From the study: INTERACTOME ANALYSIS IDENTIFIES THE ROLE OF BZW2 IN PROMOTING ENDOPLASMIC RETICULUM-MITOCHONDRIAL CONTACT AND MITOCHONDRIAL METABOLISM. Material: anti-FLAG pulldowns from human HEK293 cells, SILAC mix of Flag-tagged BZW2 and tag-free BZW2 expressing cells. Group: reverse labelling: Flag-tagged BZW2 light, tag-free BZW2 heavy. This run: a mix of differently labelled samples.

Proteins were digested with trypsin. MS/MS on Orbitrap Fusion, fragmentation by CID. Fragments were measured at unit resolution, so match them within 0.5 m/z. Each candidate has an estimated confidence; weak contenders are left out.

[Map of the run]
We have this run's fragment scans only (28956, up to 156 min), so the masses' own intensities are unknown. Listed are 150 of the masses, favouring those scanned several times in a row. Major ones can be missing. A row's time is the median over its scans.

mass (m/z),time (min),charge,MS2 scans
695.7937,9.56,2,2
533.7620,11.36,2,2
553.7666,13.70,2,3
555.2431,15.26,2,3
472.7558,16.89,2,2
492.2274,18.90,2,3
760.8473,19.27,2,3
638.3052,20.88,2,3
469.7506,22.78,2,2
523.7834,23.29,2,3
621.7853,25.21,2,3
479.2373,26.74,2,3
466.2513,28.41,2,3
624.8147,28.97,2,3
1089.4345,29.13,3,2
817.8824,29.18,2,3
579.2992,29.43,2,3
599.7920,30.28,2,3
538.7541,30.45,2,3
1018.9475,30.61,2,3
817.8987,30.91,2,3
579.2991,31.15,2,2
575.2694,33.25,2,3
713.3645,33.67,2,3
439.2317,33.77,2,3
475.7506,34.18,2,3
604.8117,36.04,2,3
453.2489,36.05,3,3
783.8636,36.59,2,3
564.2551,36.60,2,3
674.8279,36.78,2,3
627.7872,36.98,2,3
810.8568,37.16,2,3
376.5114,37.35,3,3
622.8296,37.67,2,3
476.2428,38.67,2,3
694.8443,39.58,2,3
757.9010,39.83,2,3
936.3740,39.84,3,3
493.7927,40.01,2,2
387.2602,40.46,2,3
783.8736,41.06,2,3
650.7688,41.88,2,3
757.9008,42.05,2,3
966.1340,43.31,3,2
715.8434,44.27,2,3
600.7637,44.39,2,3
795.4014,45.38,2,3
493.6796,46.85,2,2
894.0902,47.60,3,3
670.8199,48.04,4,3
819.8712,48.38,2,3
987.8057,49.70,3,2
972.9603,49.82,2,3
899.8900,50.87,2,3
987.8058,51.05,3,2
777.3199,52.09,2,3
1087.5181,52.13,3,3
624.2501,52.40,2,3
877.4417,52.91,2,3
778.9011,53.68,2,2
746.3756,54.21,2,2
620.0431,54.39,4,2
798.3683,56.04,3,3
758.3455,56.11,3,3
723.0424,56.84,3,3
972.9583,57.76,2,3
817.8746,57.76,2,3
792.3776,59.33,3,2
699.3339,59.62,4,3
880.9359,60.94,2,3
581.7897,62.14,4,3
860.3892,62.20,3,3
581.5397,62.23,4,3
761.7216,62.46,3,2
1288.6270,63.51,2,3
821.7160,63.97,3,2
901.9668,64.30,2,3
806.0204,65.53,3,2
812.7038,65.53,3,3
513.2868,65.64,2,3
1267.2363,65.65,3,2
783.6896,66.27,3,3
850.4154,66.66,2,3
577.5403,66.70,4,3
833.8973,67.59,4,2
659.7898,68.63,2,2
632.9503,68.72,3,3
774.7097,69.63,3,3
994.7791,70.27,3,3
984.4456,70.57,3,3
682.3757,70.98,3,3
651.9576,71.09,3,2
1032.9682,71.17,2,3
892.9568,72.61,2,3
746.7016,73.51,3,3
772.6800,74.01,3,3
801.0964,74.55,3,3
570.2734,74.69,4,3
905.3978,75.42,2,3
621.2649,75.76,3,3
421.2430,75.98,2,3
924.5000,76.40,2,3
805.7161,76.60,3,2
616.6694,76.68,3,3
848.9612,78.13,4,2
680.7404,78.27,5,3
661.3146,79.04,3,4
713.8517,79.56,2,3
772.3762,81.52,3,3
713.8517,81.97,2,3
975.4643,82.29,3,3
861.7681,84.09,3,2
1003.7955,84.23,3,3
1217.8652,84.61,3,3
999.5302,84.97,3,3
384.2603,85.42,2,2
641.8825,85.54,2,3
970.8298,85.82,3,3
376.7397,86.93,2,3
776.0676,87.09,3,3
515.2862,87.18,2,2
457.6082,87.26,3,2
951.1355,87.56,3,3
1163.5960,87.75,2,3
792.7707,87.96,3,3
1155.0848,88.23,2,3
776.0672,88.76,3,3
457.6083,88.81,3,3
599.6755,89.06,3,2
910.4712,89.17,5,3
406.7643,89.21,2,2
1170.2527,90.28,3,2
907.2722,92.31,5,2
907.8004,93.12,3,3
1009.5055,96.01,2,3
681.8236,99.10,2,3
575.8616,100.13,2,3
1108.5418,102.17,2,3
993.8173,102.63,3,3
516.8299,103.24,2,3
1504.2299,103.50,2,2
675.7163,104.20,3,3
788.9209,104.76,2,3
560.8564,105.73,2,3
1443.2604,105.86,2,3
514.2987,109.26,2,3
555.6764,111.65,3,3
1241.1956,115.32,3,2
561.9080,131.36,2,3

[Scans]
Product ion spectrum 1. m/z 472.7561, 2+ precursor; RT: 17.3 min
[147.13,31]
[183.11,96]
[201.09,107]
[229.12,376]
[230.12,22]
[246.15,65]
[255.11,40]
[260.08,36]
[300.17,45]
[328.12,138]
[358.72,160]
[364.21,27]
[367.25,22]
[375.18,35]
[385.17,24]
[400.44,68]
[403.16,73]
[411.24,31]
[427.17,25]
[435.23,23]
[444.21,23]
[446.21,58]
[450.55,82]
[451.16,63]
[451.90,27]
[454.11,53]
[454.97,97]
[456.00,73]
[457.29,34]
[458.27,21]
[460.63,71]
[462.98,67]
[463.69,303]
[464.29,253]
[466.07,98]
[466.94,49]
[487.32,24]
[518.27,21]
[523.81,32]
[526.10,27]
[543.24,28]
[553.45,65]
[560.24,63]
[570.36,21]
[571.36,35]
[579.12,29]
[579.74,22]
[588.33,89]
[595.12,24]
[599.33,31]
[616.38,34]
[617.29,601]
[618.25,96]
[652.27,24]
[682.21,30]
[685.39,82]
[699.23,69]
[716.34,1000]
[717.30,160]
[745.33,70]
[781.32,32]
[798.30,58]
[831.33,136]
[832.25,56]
Peak assignments:
147.13,y1 +K
246.15,y2 +V
375.18,y3 +E
446.21,y4 +A
560.24,y5 +N
617.29,y6 +G
716.34,y7 +V
358.72,y7^2
831.33,y8 +D
229.12,b2 +LD
328.12,b3 +V
385.17,b4 +G
570.36,b6 +NA
798.30,b8 +EV
543.24,y5-17
599.33,y6-18
367.25,b4-18
682.21,b7-17
781.32,b8-17
201.09,a2
300.17,a3
463.69,parent-18^2
618.25,y6 M+1
717.30,y7 M+1
832.25,y8 M+1
Top hit: LDVGNAEVK
Probability: 99%

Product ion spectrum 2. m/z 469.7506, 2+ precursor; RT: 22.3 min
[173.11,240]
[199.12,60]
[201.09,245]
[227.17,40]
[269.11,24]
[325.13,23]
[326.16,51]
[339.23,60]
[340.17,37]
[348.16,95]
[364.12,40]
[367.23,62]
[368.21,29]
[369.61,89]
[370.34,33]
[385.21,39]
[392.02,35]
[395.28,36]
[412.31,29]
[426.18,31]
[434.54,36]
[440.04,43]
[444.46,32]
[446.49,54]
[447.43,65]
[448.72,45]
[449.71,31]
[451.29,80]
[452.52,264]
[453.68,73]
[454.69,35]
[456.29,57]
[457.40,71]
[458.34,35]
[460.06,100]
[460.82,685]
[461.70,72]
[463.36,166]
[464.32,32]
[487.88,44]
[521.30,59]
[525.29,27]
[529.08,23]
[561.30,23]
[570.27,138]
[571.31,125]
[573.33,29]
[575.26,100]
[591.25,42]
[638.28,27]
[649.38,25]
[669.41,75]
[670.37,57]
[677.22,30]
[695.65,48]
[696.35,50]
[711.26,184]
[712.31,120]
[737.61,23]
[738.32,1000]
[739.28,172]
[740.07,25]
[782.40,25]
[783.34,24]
Peak assignments:
348.16,y4
575.26,y6 +NL
738.32,y7 +Y
369.61,y7^2
201.09,b2 +SL
364.12,b3 +Y
591.25,b5 +NL
573.33,b5-18
173.11,a2
460.82,parent-18^2
739.28,y7 M+1
Top hit: SLYNLGGSK
Probability: 98%

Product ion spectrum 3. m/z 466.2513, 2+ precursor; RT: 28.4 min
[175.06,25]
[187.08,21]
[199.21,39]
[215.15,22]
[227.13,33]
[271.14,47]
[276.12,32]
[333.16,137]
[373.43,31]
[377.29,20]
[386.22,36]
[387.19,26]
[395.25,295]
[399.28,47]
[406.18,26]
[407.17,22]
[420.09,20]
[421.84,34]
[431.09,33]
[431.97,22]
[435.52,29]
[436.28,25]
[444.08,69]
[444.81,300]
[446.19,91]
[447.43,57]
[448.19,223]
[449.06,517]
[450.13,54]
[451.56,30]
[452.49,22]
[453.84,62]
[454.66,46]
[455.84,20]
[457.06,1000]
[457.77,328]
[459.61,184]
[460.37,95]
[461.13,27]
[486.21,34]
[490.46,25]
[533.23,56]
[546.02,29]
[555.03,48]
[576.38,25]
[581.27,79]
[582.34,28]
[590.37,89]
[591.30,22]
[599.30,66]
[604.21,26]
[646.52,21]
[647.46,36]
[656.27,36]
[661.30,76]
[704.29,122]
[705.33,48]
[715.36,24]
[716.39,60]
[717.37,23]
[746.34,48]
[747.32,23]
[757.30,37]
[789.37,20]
Peak assignments:
175.06,y1 +R
276.12,y2 +T
333.16,y3 +G
446.19,y4 +L
533.23,y5 +S
661.30,y6 +Q
789.37,y7 +Q
395.25,y7^2
271.14,b2 +(+43.01)-VQ
486.21,b4 +QS
599.30,b5 +L
656.27,b6 +G
757.30,b7 +T
581.27,b5-18
457.06,parent-18^2
Top hit: (+43.01)-VQQSLGTR
Probability: 90%

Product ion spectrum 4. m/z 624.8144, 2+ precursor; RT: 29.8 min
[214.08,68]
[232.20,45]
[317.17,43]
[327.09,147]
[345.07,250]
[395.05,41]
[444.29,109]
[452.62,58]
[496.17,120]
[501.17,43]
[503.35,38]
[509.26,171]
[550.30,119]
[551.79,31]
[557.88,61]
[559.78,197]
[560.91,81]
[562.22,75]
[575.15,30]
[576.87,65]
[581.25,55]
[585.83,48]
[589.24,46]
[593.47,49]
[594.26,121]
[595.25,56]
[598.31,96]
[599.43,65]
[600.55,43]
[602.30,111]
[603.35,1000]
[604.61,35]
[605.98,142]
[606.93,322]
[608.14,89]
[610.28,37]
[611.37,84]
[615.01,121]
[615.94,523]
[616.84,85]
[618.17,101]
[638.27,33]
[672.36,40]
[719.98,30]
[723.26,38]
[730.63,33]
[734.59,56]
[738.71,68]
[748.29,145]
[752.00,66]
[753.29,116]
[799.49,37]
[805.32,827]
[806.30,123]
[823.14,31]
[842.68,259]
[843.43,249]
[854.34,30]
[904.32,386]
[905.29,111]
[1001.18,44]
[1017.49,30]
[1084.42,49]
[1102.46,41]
Peak assignments:
395.05,y3 +FTK
496.17,y4 +T
611.37,y5 +D
748.29,y6 +H
805.32,y7 +G
904.32,y8 +V
1017.49,y9 +L
509.26,y9^2
559.78,y10^2 +T
345.07,b3 +(+43.01)-STL
444.29,b4 +V
501.17,b5 +G
638.27,b6 +H
753.29,b7 +D
854.34,b8 +T
1102.46,b10 +FT
594.26,y5-17
214.08,b2-18
327.09,b3-18
1084.42,b10-18
317.17,a3
610.28,a6
615.94,parent-18^2
595.25,y5-17 M+1
806.30,y7 M+1
905.29,y8 M+1
Top hit: (+43.01)-STLVGHDTFTK
Probability: 80%

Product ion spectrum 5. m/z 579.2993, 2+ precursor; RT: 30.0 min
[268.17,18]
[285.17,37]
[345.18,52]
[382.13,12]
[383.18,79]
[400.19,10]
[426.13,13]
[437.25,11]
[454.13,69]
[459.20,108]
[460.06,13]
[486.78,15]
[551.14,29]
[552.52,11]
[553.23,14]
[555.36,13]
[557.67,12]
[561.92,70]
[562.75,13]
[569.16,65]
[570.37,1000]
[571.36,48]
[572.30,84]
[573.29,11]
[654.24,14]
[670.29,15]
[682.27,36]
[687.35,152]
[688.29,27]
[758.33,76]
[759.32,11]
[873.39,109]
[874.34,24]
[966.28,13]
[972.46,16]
Peak assignments:
345.18,y3 +GLR
459.20,y4 +N
572.30,y5 +I
687.35,y6 +D
758.33,y7 +A
873.39,y8 +D
285.17,b3 +QGV
383.18,b4-17
454.13,b5-17
569.16,b6-17
682.27,b7-17
570.37,parent-18^2
460.06,y4 M+1
573.29,y5 M+1
688.29,y6 M+1
759.32,y7 M+1
874.34,y8 M+1
Top hit: QGVDADINGLR
Probability: 99%

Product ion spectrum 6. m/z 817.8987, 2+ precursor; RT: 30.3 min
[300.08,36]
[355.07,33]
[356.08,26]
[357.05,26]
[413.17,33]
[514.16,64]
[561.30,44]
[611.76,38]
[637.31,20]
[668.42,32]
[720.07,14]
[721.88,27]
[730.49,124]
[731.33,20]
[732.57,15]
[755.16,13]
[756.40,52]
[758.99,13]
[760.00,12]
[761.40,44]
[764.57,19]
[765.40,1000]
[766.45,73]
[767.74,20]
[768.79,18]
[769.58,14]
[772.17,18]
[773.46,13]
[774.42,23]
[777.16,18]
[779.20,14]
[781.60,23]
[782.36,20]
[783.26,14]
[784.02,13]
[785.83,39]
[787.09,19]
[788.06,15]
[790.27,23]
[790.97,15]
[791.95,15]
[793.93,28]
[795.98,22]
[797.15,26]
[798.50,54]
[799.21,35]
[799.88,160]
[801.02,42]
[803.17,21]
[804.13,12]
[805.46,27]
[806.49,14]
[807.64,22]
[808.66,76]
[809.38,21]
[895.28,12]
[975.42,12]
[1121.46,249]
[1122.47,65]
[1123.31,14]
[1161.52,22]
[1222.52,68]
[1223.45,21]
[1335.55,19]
Peak assignments:
637.31,y5
1121.46,y9
561.30,y9^2
1222.52,y10 +T
611.76,y10^2
668.42,y11^2 +L
761.40,y13^2 +GE
300.08,b3 +(+42.01)-AGE
413.17,b4 +L
514.16,b5 +T
1122.47,y9 M+1
1223.45,y10 M+1
Top hit: (+42.01)-AGELTPEEEAQYKK
Probability: 99%

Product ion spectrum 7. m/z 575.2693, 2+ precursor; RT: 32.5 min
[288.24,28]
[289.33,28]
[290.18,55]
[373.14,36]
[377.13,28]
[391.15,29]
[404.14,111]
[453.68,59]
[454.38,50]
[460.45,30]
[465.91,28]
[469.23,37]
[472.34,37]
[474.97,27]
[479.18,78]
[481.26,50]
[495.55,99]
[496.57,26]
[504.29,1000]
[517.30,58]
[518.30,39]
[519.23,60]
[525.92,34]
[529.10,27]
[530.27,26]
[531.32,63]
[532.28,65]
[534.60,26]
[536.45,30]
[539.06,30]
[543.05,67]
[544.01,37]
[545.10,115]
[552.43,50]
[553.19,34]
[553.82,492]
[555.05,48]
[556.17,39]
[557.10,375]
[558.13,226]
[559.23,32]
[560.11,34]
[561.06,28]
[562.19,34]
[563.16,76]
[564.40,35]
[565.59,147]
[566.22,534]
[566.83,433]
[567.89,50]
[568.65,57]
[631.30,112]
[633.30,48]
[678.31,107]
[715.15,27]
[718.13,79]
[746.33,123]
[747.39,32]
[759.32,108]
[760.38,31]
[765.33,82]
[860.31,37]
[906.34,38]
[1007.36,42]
Peak assignments:
290.18,y2 +DR
404.14,y3 +N
517.30,y4 +L
631.30,y5 +N
759.32,y6 +Q
906.34,y7 +M(+15.99)
1007.36,y8 +T
504.29,y8^2
391.15,b3 +(+43.01)-VTM(+15.99)
519.23,b4 +Q
633.30,b5 +N
746.33,b6 +L
860.31,b7 +N
373.14,b3-18
566.22,parent-18^2
747.39,b6 M+1
760.38,y6 M+1
Top hit: (+43.01)-VTM(+15.99)QNLNDR
Probability: 90%

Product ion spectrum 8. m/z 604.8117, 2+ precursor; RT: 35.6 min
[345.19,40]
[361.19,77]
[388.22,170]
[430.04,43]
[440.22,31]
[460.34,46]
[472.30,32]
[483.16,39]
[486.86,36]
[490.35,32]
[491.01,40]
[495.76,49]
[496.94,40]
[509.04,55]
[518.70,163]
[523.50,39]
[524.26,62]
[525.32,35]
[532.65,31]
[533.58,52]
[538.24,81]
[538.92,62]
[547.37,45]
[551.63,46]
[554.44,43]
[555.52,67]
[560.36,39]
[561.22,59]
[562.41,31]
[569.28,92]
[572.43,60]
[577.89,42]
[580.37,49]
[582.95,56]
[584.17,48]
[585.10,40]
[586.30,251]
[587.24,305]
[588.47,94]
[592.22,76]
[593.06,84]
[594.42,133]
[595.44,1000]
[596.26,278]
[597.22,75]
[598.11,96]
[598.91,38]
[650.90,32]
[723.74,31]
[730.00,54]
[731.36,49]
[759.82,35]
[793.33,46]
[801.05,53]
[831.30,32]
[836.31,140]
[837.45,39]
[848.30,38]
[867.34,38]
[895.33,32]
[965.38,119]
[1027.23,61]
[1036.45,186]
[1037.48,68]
Peak assignments:
361.19,y3 +TLK
460.34,y4 +V
836.31,y7 +NDF
965.38,y8 +E
1036.45,y9 +A
518.70,y9^2
848.30,b8
831.30,b8-17
345.19,a4
595.44,parent-18^2
837.45,y7 M+1
1037.48,y9 M+1
Top hit: TAAENDFVTLK
Probability: 99%

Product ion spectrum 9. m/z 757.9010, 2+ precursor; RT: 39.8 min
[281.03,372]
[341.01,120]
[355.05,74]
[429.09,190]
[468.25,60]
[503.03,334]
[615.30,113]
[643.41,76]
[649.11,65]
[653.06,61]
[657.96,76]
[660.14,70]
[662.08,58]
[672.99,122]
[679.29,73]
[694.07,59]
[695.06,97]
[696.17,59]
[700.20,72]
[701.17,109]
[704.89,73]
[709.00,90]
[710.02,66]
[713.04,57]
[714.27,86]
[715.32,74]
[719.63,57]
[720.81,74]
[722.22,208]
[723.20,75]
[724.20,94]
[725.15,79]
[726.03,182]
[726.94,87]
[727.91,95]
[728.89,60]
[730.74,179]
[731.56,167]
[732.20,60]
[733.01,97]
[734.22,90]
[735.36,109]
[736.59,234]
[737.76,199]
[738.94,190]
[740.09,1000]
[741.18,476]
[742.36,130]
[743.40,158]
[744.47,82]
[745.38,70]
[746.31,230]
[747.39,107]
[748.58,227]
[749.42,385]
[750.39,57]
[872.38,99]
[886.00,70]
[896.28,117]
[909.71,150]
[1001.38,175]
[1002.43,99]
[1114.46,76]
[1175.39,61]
Peak assignments:
468.25,y4
615.30,y5 +F
743.40,y6 +Q
872.38,y7 +E
1001.38,y8 +E
1114.46,y9 +L
657.96,y11^2 +SL
643.41,b6
1175.39,b10
744.47,y6 M+1
1002.43,y8 M+1
Top hit: ISSLLEEQFQQGK(+8.01)
Probability: 99%

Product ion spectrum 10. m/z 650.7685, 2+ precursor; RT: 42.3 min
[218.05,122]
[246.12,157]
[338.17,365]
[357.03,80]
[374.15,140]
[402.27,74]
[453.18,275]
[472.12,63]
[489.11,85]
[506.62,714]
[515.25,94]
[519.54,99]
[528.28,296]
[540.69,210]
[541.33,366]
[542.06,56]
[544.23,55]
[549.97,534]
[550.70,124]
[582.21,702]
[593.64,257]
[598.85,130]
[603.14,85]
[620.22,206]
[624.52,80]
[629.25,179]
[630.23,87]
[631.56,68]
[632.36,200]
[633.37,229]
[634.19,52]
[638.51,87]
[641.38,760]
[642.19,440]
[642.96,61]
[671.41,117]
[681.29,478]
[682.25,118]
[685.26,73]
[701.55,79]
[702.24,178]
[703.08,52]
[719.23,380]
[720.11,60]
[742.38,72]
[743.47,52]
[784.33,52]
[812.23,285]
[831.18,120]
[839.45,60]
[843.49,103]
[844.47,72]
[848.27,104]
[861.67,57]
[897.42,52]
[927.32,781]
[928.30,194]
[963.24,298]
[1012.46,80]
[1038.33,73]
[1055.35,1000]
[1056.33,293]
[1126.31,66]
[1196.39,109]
Peak assignments:
338.17,y2 +YR
453.18,y3 +D
582.21,y4 +E
681.29,y5 +V
812.23,y6 +M
927.32,y7 +D
1055.35,y8 +Q
528.28,y8^2
593.64,y9^2 +M
246.12,b2 +NM
374.15,b3 +Q
489.11,b4 +D
620.22,b5 +M
719.23,b6 +V
848.27,b7 +E
963.24,b8 +D
1126.31,b9 +Y
1038.33,y8-17
357.03,b3-17
472.12,b4-17
603.14,b5-17
702.24,b6-17
831.18,b7-17
218.05,a2
641.38,parent-18^2
682.25,y5 M+1
703.08,b6-17 M+1
720.11,b6 M+1
928.30,y7 M+1
1056.33,y8 M+1
Top hit: NMQDMVEDYR
Probability: 99%

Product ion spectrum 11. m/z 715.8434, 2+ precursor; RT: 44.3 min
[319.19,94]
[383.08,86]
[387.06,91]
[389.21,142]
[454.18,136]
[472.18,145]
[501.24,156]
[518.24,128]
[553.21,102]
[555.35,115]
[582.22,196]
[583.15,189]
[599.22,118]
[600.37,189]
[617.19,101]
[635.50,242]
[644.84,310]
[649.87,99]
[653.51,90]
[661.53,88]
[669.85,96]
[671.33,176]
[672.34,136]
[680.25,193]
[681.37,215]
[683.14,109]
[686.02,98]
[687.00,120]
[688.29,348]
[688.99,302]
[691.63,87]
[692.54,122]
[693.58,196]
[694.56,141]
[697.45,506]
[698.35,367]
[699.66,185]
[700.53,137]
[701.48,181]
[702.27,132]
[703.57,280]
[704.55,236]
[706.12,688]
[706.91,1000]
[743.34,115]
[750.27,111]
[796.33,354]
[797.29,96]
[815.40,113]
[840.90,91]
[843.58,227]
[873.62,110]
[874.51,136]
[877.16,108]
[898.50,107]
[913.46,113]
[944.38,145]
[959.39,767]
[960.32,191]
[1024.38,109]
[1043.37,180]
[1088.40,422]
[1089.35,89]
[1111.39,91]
Peak assignments:
389.21,y3 +TIR
518.24,y4 +E
681.37,y5 +Y
796.33,y6 +D
959.39,y7 +Y
1088.40,y8 +E
644.84,y10^2 +SL
680.25,y11^2 +A
472.18,b5
750.27,b7 +YD
913.46,b8 +Y
501.24,y4-17
454.18,b5-18
617.19,b6-18
1024.38,b9-18
706.91,parent-18^2
797.29,y6 M+1
960.32,y7 M+1
1089.35,y8 M+1
Top hit: AASLEYDYETIR
Probability: 99%

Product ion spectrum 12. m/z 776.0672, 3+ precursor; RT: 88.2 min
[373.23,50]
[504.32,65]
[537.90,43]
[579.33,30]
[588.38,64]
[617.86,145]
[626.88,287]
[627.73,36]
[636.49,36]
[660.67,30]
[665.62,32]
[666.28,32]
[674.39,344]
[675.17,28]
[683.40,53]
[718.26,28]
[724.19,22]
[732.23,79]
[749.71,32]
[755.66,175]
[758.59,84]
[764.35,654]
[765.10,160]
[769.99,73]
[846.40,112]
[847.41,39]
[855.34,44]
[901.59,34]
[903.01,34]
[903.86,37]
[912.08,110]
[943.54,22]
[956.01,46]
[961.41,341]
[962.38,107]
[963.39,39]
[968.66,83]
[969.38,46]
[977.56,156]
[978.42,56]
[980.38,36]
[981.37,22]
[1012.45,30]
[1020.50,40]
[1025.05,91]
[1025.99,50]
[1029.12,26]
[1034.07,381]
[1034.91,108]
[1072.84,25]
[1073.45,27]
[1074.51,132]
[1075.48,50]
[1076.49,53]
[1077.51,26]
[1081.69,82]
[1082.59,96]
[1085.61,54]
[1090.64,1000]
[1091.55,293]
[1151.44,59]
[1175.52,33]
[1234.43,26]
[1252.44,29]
Peak assignments:
373.23,y3 +LIK
504.32,y4 +M
846.40,y7 +NDI
961.41,y8 +D
1074.51,y9 +L
1175.52,y10 +T
588.38,y10^2
1029.12,y18^2
1085.61,y19^2 +I
980.38,b8
1151.44,b10 +GN
626.88,b11^2 +T
683.40,b12^2 +L
855.34,b15^2 +DND
912.08,b16^2 +I
977.56,b17^2 +M
1034.07,b18^2 +L
1090.64,b19^2 +I
617.86,b11-18^2
968.66,b17-18^2
1025.05,b18-18^2
1081.69,b19-18^2
847.41,y7 M+1
981.37,b8 M+1
1075.48,y9 M+1
Top hit: (+43.01)-IITHPNFNGNTLDNDIMLIK
Probability: 80%

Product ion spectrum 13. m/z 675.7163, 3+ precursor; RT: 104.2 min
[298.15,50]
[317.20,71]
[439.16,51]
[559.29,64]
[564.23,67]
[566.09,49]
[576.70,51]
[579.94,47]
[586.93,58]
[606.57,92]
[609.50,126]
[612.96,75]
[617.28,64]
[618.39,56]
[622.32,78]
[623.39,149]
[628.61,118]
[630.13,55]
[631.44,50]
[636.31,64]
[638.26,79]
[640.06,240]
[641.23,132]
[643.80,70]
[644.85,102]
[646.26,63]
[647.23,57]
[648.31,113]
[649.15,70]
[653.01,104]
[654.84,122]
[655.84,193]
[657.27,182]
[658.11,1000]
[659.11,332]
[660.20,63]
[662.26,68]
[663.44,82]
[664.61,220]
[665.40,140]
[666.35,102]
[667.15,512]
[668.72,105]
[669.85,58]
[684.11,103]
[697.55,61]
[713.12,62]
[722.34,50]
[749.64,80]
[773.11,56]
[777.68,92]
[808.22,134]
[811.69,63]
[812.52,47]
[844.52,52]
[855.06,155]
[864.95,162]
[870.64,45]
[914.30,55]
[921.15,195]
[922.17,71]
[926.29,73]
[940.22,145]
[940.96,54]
Peak assignments:
664.61,y6
808.22,y14^2
921.15,y16^2 +LL
855.06,b15^2
940.22,b17^2 +GI
864.95,y15^2 or y8
Top hit: ALLLPDYYLVTVM(+15.99)LSGIK
Probability: 90%

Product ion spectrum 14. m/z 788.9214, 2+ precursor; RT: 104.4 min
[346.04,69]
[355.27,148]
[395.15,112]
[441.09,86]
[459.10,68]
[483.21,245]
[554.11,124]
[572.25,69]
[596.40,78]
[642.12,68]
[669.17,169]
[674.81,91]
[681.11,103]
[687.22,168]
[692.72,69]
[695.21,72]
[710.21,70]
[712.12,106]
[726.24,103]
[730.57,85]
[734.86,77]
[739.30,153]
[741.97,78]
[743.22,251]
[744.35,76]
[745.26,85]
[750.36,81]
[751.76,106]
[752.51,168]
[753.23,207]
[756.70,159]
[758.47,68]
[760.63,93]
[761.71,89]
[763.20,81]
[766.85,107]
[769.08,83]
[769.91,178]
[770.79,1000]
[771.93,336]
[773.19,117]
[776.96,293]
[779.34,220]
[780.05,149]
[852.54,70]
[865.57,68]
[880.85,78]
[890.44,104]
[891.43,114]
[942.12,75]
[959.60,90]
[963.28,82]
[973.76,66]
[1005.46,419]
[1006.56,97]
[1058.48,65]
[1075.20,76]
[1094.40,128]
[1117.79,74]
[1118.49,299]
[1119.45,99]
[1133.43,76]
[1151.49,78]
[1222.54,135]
Peak assignments:
355.27,y3 +SLK(+8.01)
483.21,y5 +GA
596.40,y6 +L
743.22,y7 +F
890.44,y8 +F
1005.46,y9 +D
1118.49,y10 +I
346.04,b3 +ESE
459.10,b4 +I
572.25,b5 +I
687.22,b6 +D
1094.40,b9 +FFL
1151.49,b10 +G
1222.54,b11 +A
441.09,b4-18
554.11,b5-18
669.17,b6-18
963.28,b8-18
1133.43,b10-18
780.05,parent-18^2
744.35,y7 M+1
1006.56,y9 M+1
1119.45,y10 M+1
Top hit: ESEIIDFFLGASLK(+8.01)
Probability: 99%

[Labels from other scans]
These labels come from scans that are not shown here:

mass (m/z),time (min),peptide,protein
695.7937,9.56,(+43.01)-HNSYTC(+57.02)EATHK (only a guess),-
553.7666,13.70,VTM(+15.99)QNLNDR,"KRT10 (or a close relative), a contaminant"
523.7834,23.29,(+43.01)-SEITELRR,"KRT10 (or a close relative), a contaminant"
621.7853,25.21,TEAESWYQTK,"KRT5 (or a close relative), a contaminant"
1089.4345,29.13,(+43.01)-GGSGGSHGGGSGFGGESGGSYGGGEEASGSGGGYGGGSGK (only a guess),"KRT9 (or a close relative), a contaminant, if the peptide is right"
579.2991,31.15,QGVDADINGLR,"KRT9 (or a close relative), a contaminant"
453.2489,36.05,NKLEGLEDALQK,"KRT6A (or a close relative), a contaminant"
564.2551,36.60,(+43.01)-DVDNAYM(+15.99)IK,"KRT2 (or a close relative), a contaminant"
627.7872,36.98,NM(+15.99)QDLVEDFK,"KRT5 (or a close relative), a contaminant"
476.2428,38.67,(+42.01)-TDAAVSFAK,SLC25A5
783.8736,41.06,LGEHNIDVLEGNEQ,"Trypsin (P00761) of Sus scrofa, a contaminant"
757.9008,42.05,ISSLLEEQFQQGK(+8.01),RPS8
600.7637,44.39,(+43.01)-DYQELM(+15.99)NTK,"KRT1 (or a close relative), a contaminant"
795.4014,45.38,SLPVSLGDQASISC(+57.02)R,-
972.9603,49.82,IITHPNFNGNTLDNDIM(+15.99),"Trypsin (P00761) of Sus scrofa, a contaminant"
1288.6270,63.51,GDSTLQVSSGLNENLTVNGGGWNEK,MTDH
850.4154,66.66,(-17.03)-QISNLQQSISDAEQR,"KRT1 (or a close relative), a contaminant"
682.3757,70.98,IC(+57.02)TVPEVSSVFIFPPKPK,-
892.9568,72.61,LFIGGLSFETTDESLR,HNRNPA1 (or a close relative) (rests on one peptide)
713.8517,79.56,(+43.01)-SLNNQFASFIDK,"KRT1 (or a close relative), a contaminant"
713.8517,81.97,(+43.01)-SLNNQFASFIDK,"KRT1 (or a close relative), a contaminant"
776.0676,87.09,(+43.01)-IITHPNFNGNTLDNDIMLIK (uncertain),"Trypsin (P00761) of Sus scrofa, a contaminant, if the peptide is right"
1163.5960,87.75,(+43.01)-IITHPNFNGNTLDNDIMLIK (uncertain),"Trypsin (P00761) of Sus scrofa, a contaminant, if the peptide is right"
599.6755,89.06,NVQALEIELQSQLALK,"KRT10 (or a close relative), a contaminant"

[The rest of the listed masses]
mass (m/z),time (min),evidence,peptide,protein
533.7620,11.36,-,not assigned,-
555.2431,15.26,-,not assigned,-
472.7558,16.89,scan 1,LDVGNAEVK,BCAP31
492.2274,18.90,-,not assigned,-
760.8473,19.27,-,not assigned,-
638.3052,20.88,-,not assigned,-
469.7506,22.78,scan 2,SLYNLGGSK,"KRT5 (or a close relative), a contaminant"
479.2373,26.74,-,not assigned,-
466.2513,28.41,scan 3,(+43.01)-VQQSLGTR,BZW2
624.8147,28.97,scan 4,(+43.01)-STLVGHDTFTK (uncertain),"Streptavidin (P22629) of Streptomyces avidinii, a contaminant, if the peptide is right"
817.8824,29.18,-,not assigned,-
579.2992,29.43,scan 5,QGVDADINGLR,"KRT9 (or a close relative), a contaminant"
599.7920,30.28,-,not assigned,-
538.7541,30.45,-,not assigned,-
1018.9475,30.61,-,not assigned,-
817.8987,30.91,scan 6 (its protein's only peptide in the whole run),(+42.01)-AGELTPEEEAQYKK,"CALML5, a contaminant (rests on one peptide)"
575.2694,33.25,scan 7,(+43.01)-VTM(+15.99)QNLNDR,"KRT10 (or a close relative), a contaminant"
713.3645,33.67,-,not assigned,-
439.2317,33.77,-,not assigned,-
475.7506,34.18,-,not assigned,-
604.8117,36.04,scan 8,TAAENDFVTLK,"KRT2 (or a close relative), a contaminant"
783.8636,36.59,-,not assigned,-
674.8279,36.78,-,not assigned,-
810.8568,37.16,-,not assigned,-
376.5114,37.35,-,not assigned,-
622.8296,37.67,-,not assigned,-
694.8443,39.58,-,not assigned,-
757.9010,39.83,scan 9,ISSLLEEQFQQGK(+8.01),RPS8
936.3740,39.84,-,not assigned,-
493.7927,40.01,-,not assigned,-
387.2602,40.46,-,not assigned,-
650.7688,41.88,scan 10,NMQDMVEDYR,"KRT1 (or a close relative), a contaminant"
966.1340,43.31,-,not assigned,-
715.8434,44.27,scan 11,AASLEYDYETIR,MBOAT7
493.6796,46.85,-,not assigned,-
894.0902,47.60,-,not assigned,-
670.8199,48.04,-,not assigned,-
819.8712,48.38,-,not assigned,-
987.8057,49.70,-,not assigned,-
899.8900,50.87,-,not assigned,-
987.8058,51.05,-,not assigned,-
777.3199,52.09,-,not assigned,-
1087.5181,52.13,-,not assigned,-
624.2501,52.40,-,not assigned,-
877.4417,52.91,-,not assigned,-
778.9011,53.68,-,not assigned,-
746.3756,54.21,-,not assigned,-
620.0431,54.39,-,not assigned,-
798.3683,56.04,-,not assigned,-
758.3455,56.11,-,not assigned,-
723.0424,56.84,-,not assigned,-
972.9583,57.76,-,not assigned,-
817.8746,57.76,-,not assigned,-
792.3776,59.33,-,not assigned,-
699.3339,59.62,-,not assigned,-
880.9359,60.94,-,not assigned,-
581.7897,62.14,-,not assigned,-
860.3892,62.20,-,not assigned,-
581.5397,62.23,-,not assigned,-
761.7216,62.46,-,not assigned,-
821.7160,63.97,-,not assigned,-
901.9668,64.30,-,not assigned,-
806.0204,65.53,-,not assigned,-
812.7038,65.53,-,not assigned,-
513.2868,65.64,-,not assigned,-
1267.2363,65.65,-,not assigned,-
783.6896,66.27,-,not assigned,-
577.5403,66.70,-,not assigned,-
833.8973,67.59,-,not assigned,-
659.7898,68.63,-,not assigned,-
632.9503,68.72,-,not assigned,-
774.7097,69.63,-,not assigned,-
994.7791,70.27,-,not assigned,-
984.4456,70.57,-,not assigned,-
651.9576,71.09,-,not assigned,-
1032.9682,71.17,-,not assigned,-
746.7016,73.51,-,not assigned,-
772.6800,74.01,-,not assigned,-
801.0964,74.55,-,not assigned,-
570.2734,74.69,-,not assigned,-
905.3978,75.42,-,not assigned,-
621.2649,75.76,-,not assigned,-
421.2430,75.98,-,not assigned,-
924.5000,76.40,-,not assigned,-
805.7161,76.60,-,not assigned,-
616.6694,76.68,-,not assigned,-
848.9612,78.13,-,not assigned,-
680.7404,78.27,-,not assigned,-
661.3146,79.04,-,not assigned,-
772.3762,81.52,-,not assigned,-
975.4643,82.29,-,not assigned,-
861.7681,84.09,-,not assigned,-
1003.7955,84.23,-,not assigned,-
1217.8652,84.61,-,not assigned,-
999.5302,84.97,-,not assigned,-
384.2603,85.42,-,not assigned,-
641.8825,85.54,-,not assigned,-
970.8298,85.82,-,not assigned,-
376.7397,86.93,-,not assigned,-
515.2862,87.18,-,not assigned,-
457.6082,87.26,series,"likely a PEG-type polymer or detergent, one of a series 44.026 Da apart in neutral mass",-
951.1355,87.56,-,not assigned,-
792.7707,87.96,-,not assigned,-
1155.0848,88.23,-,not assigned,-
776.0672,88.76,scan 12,(+43.01)-IITHPNFNGNTLDNDIMLIK (uncertain),"Trypsin (P00761) of Sus scrofa, a contaminant, if the peptide is right"
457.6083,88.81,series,"likely a PEG-type polymer or detergent, one of a series 44.026 Da apart in neutral mass",-
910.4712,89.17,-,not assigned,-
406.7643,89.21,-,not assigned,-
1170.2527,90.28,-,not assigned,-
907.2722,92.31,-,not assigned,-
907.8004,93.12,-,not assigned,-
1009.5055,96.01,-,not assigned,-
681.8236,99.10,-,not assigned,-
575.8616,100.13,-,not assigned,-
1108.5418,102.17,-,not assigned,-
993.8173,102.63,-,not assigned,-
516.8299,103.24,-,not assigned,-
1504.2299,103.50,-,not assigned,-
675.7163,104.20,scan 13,ALLLPDYYLVTVM(+15.99)LSGIK,SND1
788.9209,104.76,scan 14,ESEIIDFFLGASLK(+8.01),RPS2
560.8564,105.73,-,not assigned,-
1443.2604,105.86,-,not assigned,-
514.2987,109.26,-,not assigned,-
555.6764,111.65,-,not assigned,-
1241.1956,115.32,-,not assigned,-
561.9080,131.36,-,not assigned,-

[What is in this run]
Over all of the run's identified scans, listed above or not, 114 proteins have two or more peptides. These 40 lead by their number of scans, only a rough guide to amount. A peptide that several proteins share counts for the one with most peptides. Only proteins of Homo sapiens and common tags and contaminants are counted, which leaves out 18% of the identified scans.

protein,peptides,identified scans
"Trypsin (P00761, Sus scrofa), a common contaminant",21,655
"Protein LYRIC (MTDH, Q86UE4)",14,578
"eIF5-mimic protein 1 (BZW2, Q9Y6E2)",47,513
"Keratin, type II cytoskeletal 1 (KRT1, P04264), a common contaminant",46,387
"Keratin, type I cytoskeletal 9 (KRT9, P35527), a common contaminant",44,306
"Staphylococcal nuclease domain-containing protein 1 (SND1, Q7KZF4)",18,250
"Keratin, type II cytoskeletal 2 epidermal (KRT2, P35908), a common contaminant",37,220
"Keratin, type I cytoskeletal 10 (KRT10, P13645), a common contaminant",34,213
"Methylosome protein WDR77 (WDR77, Q9BQA1)",7,201
"Keratin, type II cytoskeletal 5 (KRT5, P13647), a common contaminant",24,70
"Large ribosomal subunit protein uL14 (RPL23, P62829)",2,69
"Albumin (ALB, P02769, Bos taurus), a common contaminant",20,53
"Keratin, type I cytoskeletal 16 (KRT16, P08779), a common contaminant",23,50
"Keratin, type I cytoskeletal 14 (KRT14, P02533), a common contaminant",17,50
"Large ribosomal subunit protein uL3 (RPL3, P39023)",2,48
"Large ribosomal subunit protein P2 (RPLP2, P05387)",3,41
"Keratin, type II cytoskeletal 6A (KRT6A, P02538), a common contaminant",16,34
"Transmembrane protein 43 (TMEM43, Q9BTV4)",16,34
"Protein arginine N-methyltransferase 5 (PRMT5, O14744)",10,33
"Small ribosomal subunit protein eS10 (RPS10, P46783)",2,33
"Large ribosomal subunit protein uL10 (RPLP0, P05388)",4,31
"Heat shock cognate 71 kDa protein (HSPA8, P11142)",4,28
"Heat shock 70 kDa protein 1A (HSPA1A, P0DMV8)",10,27
"ADP/ATP translocase 2 (SLC25A5, P05141)",11,26
"Very-long-chain (3R)-3-hydroxyacyl-CoA dehydratase 3 (HACD3, Q9P035)",10,25
"Nucleolin (NCL, P19338)",4,23
"Small ribosomal subunit protein uS5 (RPS2, P15880)",3,23
"Small ribosomal subunit protein eS8 (RPS8, P62241)",3,22
"Non-selective voltage-gated ion channel VDAC2 (VDAC2, P45880)",7,21
"Small ribosomal subunit protein uS12 (RPS23, P62266)",3,20
"Membrane-associated progesterone receptor component 1 (PGRMC1, O00264)",7,19
"Large ribosomal subunit protein P1 (RPLP1, P05386)",3,19
"Large ribosomal subunit protein eL20 (RPL18A, Q02543)",3,19
"Hornerin (HRNR, Q86YZ3), a common contaminant",7,16
"Streptavidin (P22629, Streptomyces avidinii), a common contaminant",5,16
"Desmoplakin (DSP, P15924)",10,15
"Large ribosomal subunit protein uL6 (RPL9, P32969)",2,15
"Small ribosomal subunit protein eS4, X isoform (RPS4X, P62701)",2,15
"MICOS complex subunit MIC60 (IMMT, Q16891)",8,14
"Lamina-associated polypeptide 2, isoforms beta/gamma (TMPO, P42167)",7,13